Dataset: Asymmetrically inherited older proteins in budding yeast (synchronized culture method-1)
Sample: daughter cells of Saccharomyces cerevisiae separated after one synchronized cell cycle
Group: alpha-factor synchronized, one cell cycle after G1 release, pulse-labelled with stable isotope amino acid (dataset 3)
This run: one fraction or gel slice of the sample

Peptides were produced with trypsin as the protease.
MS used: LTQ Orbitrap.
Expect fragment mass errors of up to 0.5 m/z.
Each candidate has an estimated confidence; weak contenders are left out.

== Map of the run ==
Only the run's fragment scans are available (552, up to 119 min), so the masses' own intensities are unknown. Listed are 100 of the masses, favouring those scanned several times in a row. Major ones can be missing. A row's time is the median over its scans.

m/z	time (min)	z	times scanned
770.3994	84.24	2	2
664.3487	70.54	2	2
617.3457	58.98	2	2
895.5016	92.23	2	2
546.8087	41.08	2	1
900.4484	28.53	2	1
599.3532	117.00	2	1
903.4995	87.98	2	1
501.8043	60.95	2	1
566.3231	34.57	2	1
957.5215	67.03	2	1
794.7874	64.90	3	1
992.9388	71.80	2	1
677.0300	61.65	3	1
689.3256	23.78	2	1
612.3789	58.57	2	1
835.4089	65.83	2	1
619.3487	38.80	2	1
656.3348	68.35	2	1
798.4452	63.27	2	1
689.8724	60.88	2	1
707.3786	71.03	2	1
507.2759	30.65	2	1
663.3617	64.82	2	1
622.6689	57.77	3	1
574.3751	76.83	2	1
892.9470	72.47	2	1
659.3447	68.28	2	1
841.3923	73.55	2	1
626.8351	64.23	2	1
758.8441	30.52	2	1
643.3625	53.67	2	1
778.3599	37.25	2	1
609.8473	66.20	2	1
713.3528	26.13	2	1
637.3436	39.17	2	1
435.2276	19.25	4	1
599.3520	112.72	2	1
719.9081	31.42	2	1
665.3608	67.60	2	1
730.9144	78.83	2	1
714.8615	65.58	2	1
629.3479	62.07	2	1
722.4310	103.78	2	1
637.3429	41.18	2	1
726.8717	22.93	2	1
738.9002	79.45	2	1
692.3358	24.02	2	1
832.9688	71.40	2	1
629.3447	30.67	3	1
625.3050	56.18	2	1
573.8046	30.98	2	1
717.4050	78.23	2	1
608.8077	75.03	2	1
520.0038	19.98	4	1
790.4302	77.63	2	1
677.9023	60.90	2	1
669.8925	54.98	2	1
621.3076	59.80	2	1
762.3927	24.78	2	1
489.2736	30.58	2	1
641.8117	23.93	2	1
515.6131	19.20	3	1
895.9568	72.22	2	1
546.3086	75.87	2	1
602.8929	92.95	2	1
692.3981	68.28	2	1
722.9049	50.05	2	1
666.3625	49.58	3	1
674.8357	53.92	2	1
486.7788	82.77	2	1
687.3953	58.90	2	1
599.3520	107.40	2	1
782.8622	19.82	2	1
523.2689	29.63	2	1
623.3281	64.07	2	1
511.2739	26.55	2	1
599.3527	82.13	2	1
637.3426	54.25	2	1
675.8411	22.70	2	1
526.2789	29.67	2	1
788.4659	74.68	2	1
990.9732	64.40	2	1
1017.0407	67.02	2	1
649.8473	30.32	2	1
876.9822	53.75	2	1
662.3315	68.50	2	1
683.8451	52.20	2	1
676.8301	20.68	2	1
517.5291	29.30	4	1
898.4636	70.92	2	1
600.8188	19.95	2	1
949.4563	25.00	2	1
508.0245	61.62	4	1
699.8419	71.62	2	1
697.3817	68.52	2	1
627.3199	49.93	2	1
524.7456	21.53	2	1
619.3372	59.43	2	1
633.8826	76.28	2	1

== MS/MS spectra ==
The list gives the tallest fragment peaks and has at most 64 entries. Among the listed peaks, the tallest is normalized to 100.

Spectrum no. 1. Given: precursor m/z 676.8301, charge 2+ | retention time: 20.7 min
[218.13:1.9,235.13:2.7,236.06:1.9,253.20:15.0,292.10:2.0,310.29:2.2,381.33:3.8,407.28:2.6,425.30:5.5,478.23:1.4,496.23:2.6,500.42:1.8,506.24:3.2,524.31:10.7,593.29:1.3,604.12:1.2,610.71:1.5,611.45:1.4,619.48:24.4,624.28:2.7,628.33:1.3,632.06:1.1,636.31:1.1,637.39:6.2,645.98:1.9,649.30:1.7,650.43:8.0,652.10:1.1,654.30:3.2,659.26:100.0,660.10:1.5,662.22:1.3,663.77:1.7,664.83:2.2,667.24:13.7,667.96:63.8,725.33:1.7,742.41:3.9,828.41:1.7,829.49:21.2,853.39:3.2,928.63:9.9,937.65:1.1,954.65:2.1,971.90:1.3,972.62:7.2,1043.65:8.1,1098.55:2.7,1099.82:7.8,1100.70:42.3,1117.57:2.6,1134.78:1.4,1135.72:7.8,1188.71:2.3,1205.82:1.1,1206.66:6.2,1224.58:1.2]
Plausible peptides:
1. DHGDVSNQLYAK(+6) - high, 99%
Peak annotations: 235.13: b2-H2O | 253.20: b2 | 292.10: b3-H2O | 310.29: b3 | 407.28: b4-H2O | 425.30: b4 | 496.23: a5 | 500.42: y4 | 506.24: b5-H2O | 524.31: b5 | 619.48: y11++ | 667.96: p-H2O++ | 725.33: b7 | 742.41: y6 | 829.49: y7 | 853.39: b8 | 928.63: y8 | 1043.65: y9 | 1100.70: y10

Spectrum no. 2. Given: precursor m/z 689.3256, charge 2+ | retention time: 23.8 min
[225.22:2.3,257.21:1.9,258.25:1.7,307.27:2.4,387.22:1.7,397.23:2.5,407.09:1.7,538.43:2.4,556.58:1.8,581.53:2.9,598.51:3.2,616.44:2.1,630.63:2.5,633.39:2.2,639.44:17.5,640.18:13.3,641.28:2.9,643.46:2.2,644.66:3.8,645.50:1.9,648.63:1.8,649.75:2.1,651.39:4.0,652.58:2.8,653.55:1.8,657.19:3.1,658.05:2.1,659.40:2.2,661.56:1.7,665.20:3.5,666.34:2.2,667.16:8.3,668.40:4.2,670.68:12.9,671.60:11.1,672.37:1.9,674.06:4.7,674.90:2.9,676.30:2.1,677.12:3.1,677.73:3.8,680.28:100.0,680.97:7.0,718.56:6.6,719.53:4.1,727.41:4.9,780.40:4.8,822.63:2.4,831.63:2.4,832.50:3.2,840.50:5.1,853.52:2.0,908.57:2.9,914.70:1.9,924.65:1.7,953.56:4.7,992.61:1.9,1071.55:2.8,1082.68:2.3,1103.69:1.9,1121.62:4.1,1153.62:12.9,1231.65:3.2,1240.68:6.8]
Plausible peptides:
1. HSAELIEQYC(cam)K - high, 99%
Peak annotations: 225.22: b2 | 307.27: y2 | 397.23: a4 | 538.43: b5 | 633.39: b6-H2O | 651.39: b6 | 680.28: p-H2O++ | 727.41: y5 | 780.40: b7 | 840.50: y6 | 908.57: b8 | 953.56: y7 | 1071.55: b9 | 1082.68: y8 | 1153.62: y9 | 1231.65: b10 | 1240.68: y10

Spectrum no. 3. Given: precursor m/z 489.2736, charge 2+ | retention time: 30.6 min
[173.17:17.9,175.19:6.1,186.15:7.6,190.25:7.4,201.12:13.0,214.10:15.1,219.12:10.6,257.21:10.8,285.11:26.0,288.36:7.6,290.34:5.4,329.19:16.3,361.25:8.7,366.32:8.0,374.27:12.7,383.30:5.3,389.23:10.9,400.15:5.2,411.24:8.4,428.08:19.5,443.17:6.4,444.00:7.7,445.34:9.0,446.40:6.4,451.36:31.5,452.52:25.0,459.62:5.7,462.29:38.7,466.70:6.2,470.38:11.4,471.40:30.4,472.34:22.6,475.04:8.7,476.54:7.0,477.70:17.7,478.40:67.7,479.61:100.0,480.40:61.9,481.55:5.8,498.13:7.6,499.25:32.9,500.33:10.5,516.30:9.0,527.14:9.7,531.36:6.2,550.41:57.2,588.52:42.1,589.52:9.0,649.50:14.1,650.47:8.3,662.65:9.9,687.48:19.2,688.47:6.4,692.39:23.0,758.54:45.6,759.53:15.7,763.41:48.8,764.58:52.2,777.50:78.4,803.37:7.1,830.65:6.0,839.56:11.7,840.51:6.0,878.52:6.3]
Plausible peptides:
1. VNDVVYIR - high, 99%
Peak annotations: 175.19: y1 | 186.15: a2 | 214.10: b2 | 288.36: y2 | 329.19: b3 | 411.24: b4-NH3 | 451.36: y3 | 550.41: y4 | 649.50: y5 | 764.58: y6 | 803.37: b7 | 878.52: y7

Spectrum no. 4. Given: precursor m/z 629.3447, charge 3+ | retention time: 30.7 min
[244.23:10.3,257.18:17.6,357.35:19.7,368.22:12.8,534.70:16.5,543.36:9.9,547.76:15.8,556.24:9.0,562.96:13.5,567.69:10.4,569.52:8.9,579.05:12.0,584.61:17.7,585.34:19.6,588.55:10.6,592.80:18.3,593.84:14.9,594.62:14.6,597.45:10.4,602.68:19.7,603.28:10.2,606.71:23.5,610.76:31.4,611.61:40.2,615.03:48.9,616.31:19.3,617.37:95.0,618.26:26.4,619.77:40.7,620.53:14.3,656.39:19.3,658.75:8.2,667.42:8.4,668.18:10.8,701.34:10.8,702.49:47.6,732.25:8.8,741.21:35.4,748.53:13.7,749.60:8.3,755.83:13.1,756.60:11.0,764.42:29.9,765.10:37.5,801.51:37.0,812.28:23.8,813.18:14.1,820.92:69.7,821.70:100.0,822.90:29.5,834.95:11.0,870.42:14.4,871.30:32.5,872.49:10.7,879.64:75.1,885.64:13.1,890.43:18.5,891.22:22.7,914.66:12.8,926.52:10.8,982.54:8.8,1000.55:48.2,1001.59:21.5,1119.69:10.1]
Plausible peptides:
1. KLSKEEQELVNEQLAK - high, 99%
Peak annotations: 543.36: b9++ | 592.80: b10++ | 702.49: y6 | 801.51: y7 | 834.95: b14++ | 870.42: b15++ or y15-H2O++ | 879.64: y15++ | 914.66: y8

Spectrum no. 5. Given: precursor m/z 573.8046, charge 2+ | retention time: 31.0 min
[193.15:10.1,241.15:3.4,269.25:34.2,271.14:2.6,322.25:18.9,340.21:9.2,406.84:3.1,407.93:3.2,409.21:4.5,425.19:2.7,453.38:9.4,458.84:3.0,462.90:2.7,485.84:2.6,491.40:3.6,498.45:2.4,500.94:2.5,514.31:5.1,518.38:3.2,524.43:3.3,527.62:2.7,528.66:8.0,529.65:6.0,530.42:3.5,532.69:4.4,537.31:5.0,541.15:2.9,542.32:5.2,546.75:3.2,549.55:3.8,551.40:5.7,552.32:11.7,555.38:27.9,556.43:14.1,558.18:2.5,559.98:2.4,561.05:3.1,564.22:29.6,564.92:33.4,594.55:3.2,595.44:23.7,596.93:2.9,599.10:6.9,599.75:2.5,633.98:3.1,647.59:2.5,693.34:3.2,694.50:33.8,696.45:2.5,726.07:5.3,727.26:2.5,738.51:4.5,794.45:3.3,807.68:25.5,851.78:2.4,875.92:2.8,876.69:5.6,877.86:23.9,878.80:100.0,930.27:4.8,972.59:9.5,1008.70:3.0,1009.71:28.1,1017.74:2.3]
Plausible peptides:
1. HMAIVGELDR(+6) - high, 99%
Peak annotations: 241.15: a2 | 269.25: b2 | 322.25: b3-H2O | 340.21: b3 | 453.38: b4 | 524.43: a5 | 552.32: b5 | 564.92: p-H2O++ | 595.44: y5 | 694.50: y6 | 738.51: b7 | 807.68: y7 | 878.80: y8 | 1009.71: y9

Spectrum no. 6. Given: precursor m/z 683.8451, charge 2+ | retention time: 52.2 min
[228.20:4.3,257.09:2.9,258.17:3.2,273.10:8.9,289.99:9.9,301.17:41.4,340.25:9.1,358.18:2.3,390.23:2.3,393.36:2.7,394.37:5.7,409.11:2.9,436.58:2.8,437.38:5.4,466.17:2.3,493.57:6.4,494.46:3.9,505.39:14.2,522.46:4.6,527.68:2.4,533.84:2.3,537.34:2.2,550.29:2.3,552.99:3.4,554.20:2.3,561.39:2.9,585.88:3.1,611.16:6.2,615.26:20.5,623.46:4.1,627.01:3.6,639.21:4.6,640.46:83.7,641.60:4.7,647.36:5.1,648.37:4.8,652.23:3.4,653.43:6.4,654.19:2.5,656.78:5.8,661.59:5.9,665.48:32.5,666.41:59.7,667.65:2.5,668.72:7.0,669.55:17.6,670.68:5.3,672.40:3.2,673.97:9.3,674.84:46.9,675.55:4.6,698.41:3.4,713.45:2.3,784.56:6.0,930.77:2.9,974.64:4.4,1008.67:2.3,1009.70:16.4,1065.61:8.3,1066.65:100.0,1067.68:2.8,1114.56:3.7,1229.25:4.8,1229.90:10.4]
Plausible peptides:
1. HYGPQDFEVLR(+6) - high, 99%
Peak annotations: 301.17: b2 | 340.25: b3-H2O | 358.18: b3 | 393.36: y3 | 437.38: b4-H2O | 505.39: y4-NH3 or y8++ | 522.46: y4 | 615.26: y10++ | 669.55: y5 | 670.68: y5 isotope | 674.84: p-H2O++ | 698.41: b6 | 784.56: y6 | 974.64: b8 | 1009.70: y8 | 1066.65: y9 | 1067.68: y9 isotope | 1229.90: y10

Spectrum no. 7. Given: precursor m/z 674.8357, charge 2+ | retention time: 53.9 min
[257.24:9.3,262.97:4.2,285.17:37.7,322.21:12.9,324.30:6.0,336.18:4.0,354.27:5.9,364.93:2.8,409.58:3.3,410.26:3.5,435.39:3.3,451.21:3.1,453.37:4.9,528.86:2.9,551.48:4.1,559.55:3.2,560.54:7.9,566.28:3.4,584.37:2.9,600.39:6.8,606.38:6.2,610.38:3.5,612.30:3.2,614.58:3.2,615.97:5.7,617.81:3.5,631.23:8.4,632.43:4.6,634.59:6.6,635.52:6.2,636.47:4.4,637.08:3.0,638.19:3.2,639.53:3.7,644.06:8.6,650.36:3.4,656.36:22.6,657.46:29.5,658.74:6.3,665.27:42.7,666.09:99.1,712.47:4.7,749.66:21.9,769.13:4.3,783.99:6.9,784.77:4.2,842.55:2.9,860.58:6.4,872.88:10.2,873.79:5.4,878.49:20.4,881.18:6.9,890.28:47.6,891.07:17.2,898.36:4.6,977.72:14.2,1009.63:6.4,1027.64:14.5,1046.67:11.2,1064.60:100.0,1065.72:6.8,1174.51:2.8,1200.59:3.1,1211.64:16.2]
Plausible peptides:
1. HFSVEGQLEFR - high, 99%
Peak annotations: 257.24: a2 | 285.17: b2 | 322.21: y2 | 354.27: b3-H2O | 451.21: y3 | 453.37: b4-H2O | 600.39: b5 | 657.46: b6 | 666.09: p-H2O++ | 749.66: y6 | 860.58: y7-H2O | 878.49: y7 | 977.72: y8 | 1009.63: b9-H2O | 1027.64: b9 | 1046.67: y9-H2O | 1064.60: y9 | 1065.72: y9 isotope | 1174.51: b10 | 1211.64: y10

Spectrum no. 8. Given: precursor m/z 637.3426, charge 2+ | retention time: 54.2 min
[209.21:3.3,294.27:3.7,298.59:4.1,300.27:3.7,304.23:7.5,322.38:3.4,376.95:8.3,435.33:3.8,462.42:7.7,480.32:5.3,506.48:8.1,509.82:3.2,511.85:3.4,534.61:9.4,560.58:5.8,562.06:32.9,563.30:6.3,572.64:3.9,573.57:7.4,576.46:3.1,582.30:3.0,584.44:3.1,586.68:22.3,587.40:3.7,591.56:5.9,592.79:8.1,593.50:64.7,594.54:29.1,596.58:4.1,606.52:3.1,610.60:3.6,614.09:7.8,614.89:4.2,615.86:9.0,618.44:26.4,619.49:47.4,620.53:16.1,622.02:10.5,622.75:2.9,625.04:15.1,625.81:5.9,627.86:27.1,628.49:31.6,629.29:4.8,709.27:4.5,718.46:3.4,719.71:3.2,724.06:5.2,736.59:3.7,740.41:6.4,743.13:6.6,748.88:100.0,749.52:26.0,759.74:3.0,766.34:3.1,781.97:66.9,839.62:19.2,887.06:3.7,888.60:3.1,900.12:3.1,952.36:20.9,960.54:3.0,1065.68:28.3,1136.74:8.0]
Plausible peptides:
1. HALIVYDDLSK - fairly high, 90%
Peak annotations: 209.21: b2 | 294.27: a3 | 304.23: b3-H2O | 322.38: b3 | 435.33: b4 | 462.42: y4 | 506.48: a5 | 534.61: b5 | 628.49: p-H2O++ | 740.41: y6 | 839.62: y7 | 952.36: y8 | 1065.68: y9 | 1136.74: y10

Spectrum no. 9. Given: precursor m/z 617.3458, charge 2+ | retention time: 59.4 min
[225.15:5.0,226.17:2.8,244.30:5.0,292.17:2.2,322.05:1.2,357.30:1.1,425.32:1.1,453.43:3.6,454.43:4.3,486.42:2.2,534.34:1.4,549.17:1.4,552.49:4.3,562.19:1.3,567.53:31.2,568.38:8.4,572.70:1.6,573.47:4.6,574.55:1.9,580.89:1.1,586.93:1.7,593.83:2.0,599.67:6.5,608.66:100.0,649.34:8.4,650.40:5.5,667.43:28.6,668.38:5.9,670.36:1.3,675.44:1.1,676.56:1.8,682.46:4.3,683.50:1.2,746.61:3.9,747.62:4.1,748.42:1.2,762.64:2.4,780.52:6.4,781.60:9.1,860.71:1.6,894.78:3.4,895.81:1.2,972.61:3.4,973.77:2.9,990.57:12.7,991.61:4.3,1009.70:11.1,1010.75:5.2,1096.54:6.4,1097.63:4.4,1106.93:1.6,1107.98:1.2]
Plausible peptides:
1. HSDLVDLPLPK - high, 99%
Peak annotations: 225.15: b2 | 244.30: y2 | 453.43: b4 | 454.43: y4 | 534.34: b5-H2O | 552.49: b5 | 567.53: y5 | 568.38: y5 isotope | 608.66: p-H2O++ | 649.34: b6-H2O | 667.43: b6 | 668.38: b6 isotope | 682.46: y6 | 683.50: y6 isotope | 762.64: b7-H2O | 780.52: b7 | 781.60: y7 | 894.78: y8 | 895.81: y8 isotope | 972.61: b9-H2O | 990.57: b9 | 1009.70: y9 | 1010.75: y9 isotope

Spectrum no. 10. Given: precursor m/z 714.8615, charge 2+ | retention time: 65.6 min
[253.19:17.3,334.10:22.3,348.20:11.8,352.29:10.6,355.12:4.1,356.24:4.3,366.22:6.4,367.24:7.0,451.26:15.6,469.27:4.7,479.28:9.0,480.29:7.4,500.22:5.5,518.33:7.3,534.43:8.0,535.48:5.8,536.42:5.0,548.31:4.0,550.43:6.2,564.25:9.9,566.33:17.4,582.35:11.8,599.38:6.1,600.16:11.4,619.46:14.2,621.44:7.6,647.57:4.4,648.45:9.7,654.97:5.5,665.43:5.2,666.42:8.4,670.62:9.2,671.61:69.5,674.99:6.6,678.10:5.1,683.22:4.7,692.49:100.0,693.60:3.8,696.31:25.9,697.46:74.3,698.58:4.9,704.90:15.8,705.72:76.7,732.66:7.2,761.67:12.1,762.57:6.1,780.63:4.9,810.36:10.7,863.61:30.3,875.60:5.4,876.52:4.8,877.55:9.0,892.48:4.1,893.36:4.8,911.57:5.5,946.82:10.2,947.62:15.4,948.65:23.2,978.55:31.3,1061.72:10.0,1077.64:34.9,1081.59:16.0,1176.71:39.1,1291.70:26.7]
Plausible peptides:
1. HDVVDMITGIGGSK - high, 99%
Peak annotations: 253.19: b2 | 334.10: b3-H2O | 348.20: y4 | 352.29: b3 | 451.26: b4 | 518.33: y6 | 548.31: b5-H2O | 566.33: b5 | 619.46: y7 | 697.46: b6 | 698.58: b6 isotope | 705.72: p-H2O++ | 810.36: b7 | 863.61: y9 | 911.57: b8 | 978.55: y10 | 1077.64: y11 | 1081.59: b10 | 1176.71: y12 | 1291.70: y13

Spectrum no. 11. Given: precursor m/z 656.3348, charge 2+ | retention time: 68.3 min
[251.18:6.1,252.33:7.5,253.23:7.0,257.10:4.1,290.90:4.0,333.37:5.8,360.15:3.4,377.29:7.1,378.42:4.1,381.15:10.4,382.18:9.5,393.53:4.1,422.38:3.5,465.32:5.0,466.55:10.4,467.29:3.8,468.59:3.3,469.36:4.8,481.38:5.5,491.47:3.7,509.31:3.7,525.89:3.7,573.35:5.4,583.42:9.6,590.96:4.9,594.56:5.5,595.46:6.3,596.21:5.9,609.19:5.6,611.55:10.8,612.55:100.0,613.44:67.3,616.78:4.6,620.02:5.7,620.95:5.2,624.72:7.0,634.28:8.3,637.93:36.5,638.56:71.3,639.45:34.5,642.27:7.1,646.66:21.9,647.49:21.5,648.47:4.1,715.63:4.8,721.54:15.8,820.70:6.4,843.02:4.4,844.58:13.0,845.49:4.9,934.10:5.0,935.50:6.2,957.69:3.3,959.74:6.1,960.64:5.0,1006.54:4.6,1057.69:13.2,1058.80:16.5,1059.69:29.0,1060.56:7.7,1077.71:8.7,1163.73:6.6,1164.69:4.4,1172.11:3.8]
Plausible peptides:
1. FSAADVVMLSGSK - fairly high, 90%
Peak annotations: 377.29: b4 | 491.47: y5 | 573.35: b6-H2O | 721.54: y7 | 820.70: y8 | 935.50: y9 | 1006.54: y10 | 1059.69: y11-H2O | 1077.71: y11

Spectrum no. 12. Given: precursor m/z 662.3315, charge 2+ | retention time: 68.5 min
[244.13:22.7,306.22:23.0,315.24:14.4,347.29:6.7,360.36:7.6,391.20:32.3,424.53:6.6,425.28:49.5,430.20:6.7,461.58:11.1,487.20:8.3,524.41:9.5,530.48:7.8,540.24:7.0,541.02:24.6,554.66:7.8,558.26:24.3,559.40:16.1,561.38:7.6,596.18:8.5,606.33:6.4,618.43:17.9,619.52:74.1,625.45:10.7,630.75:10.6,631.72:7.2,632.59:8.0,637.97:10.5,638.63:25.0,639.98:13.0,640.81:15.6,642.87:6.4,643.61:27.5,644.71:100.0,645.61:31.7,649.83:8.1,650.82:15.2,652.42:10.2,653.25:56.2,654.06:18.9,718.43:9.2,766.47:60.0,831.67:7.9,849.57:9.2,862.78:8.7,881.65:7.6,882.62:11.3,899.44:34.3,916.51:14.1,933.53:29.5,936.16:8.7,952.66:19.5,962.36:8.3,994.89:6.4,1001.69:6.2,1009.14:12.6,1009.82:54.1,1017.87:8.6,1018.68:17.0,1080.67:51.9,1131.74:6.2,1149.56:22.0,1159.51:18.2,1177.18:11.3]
Plausible peptides:
1. DQAGWQNVLMR(+6) - high, 99%
Peak annotations: 244.13: b2 | 315.24: b3 | 425.28: y3 | 524.41: y4 | 540.24: b5-H2O | 541.02: y9++ | 558.26: b5 | 653.25: p-H2O++ | 766.47: y6 | 899.44: b8 | 952.66: y7 | 1080.67: y9

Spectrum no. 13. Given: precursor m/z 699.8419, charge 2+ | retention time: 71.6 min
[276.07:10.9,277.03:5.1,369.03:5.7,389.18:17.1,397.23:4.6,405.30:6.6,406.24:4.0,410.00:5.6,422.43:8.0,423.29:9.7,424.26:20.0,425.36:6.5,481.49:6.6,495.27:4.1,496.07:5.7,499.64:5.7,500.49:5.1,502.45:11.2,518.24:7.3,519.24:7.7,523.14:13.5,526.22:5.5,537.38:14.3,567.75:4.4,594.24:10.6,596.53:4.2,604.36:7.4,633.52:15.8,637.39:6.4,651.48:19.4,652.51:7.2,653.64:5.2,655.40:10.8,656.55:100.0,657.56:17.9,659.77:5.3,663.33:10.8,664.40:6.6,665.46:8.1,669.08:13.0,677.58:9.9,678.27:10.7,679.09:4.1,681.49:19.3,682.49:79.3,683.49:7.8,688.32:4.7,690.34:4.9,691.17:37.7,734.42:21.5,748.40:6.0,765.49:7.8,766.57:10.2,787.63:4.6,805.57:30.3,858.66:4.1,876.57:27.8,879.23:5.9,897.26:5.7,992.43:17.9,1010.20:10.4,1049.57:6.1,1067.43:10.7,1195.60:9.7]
Plausible peptides:
1. YDMLAATMLGQGK - high, 99%
Peak annotations: 389.18: y4 | 410.00: b3 | 502.45: y5 | 523.14: b4 | 594.24: b5 | 633.52: y6 | 637.39: a6 | 665.46: b6 | 691.17: p-H2O++ | 734.42: y7 | 748.40: b7-H2O | 766.57: b7 | 805.57: y8 | 876.57: y9 | 897.26: b8 | 992.43: b9-H2O | 1049.57: b10-H2O | 1067.43: b10 | 1195.60: b11

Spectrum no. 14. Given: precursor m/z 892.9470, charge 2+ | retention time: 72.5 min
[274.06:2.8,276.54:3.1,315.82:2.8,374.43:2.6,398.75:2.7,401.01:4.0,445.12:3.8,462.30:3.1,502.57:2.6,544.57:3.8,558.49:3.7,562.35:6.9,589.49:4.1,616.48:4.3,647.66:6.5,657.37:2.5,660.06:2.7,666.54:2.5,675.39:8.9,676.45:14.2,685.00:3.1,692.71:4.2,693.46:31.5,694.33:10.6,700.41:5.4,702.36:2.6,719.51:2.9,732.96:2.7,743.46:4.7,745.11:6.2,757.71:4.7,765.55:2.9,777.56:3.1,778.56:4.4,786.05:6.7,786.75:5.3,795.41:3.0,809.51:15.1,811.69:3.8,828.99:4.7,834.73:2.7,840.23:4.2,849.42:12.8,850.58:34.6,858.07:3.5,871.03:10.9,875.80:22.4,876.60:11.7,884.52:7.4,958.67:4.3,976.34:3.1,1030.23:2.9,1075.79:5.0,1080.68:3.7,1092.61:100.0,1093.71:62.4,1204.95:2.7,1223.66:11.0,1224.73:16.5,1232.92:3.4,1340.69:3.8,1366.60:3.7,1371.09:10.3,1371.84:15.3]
Plausible peptides:
1. TDVVFMPVSGYSGANLK - high, 99%
Peak annotations: 374.43: y3 | 562.35: b5 | 589.49: y6 | 675.39: b6-H2O | 693.46: b6 | 694.33: b6 isotope | 809.51: y8 | 958.67: b9-H2O | 1092.61: y11 | 1093.71: y11 isotope | 1223.66: y12 | 1340.69: b13

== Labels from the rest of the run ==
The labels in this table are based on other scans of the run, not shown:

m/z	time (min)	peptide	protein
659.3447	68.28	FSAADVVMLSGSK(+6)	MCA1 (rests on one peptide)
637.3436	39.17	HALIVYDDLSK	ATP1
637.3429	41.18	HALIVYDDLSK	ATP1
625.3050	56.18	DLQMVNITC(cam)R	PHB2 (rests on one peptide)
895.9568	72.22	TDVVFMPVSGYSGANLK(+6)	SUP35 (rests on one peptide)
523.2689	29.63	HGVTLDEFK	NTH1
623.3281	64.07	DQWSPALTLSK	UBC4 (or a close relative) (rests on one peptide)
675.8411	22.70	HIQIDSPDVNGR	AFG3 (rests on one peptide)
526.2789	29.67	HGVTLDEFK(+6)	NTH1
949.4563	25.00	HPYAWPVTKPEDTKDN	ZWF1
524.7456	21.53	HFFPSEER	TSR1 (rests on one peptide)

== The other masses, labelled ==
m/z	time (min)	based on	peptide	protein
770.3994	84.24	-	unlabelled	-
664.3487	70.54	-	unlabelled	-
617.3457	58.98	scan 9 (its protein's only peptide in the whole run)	HSDLVDLPLPK	TRP4 (rests on one peptide)
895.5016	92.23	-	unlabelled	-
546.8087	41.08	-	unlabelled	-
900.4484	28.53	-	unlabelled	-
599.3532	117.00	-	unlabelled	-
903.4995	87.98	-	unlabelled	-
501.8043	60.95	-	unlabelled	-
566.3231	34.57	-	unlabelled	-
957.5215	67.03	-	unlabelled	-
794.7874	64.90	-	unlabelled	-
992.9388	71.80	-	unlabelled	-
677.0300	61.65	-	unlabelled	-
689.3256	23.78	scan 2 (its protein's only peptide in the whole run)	HSAELIEQYC(cam)K	GPM2 (rests on one peptide)
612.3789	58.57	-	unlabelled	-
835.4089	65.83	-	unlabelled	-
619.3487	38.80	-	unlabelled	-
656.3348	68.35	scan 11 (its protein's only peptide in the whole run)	FSAADVVMLSGSK	MCA1 (rests on one peptide)
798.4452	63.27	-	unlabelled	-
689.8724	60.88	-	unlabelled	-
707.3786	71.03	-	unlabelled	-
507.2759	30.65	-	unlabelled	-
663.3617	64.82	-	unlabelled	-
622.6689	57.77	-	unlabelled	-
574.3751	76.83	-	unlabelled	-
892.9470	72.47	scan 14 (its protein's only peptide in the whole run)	TDVVFMPVSGYSGANLK	SUP35 (rests on one peptide)
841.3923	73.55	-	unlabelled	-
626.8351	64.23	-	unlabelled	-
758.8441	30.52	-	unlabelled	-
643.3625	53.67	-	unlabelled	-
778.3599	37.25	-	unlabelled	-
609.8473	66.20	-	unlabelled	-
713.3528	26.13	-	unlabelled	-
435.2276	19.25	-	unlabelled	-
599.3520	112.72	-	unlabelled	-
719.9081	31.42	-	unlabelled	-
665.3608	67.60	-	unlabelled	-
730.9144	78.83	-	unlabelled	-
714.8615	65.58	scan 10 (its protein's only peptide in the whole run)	HDVVDMITGIGGSK	GCV2 (rests on one peptide)
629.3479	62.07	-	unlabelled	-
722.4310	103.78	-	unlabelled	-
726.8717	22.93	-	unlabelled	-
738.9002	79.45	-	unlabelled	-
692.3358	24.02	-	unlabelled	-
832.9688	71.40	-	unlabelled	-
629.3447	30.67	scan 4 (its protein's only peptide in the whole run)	KLSKEEQELVNEQLAK	GCN1 (rests on one peptide)
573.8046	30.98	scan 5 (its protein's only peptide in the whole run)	HMAIVGELDR(+6)	VPS45 (rests on one peptide)
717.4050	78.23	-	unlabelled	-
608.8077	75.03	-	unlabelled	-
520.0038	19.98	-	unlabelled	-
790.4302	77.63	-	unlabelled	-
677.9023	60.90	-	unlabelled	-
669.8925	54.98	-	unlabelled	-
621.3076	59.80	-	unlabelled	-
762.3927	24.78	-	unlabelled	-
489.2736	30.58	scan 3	VNDVVYIR	SCP160
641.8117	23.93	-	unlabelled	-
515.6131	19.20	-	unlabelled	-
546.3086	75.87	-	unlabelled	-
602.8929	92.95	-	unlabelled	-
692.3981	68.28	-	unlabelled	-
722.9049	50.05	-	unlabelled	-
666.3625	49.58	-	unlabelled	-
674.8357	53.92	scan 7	HFSVEGQLEFR	HSC82 (or a close relative)
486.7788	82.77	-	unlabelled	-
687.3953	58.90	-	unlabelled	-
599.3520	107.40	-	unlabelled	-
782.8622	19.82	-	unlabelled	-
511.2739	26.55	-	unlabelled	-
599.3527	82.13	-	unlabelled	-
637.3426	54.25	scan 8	HALIVYDDLSK	ATP1
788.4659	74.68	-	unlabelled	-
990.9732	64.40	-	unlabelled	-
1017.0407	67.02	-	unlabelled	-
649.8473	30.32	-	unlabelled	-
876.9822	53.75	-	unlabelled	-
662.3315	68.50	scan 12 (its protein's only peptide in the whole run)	DQAGWQNVLMR(+6)	LYS1 (rests on one peptide)
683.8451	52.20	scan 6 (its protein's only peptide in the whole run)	HYGPQDFEVLR(+6)	SCH9 (rests on one peptide)
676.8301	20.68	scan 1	DHGDVSNQLYAK(+6)	VMA2
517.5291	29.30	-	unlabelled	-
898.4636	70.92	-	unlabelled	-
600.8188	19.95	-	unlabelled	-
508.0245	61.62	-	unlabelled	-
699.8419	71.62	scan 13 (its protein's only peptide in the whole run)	YDMLAATMLGQGK	PUT2 (rests on one peptide)
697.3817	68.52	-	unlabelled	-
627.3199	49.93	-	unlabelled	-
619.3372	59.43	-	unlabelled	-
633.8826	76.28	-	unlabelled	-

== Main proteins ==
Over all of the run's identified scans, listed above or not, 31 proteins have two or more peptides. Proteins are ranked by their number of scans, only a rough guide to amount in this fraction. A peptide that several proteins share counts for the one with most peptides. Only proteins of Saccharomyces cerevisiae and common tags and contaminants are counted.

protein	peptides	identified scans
Heat shock protein SSA2 (SSA2, P10592)	3	23
Alcohol dehydrogenase 1 (ADH1, P00330)	2	14
Hexokinase-2 (HXK2, P04807)	2	9
Chorismate synthase ARO2 (ARO2, P28777)	3	8
Phosphoglycerate kinase (PGK1, P00560)	2	8
ATP synthase subunit alpha, mitochondrial (ATP1, P07251)	2	6
Pyruvate kinase 1 (CDC19, P00549)	4	5
Glucose-6-phosphate isomerase (PGI1, P12709)	3	5
ATP-dependent 6-phosphofructokinase subunit alpha (PFK1, P16861)	3	4
Glutamate--tRNA ligase, cytoplasmic (GUS1, P46655)	3	4
Glyceraldehyde-3-phosphate dehydrogenase 3 (TDH3, P00359)	2	4
Fatty acid synthase subunit alpha (FAS2, P19097)	3	3
S-adenosylmethionine synthase 2 (SAM2, P19358)	3	3
Ribosome-associated molecular chaperone SSB2 (SSB2, P40150) (or a close relative)	2	3
Acetyl-coenzyme A synthetase 2 (ACS2, P52910)	2	3
V-type proton ATPase subunit B (VMA2, P16140)	2	3
Cytosolic neutral trehalase (NTH1, P32356)	2	3
Glucose-6-phosphate 1-dehydrogenase (ZWF1, P11412)	2	3
ATP-dependent molecular chaperone HSC82 (HSC82, P15108) (or a close relative)	2	3
Adenosine kinase (ADO1, P47143)	2	3
Import motor subunit, mitochondrial (SSC1, P0CS90)	2	3
Pyruvate decarboxylase isozyme 1 (PDC1, P06169)	2	3
Elongation factor 1-alpha (TEF1, P02994)	2	2
Elongation factor 2 (EFT1, P32324)	2	2
Large ribosomal subunit protein uL18 (RPL5, P26321)	2	2
Non-selective voltage-gated ion channel 1 (POR1, P04840)	2	2
Adenosylhomocysteinase (SAH1, P39954)	2	2
Large ribosomal subunit protein uL14A (RPL23A, P0CX41)	2	2
Cell division control protein 48 (CDC48, P25694)	2	2
Cytochrome b-c1 complex subunit 1, mitochondrial (COR1, P07256)	2	2
Protein SCP160 (SCP160, P06105)	2	2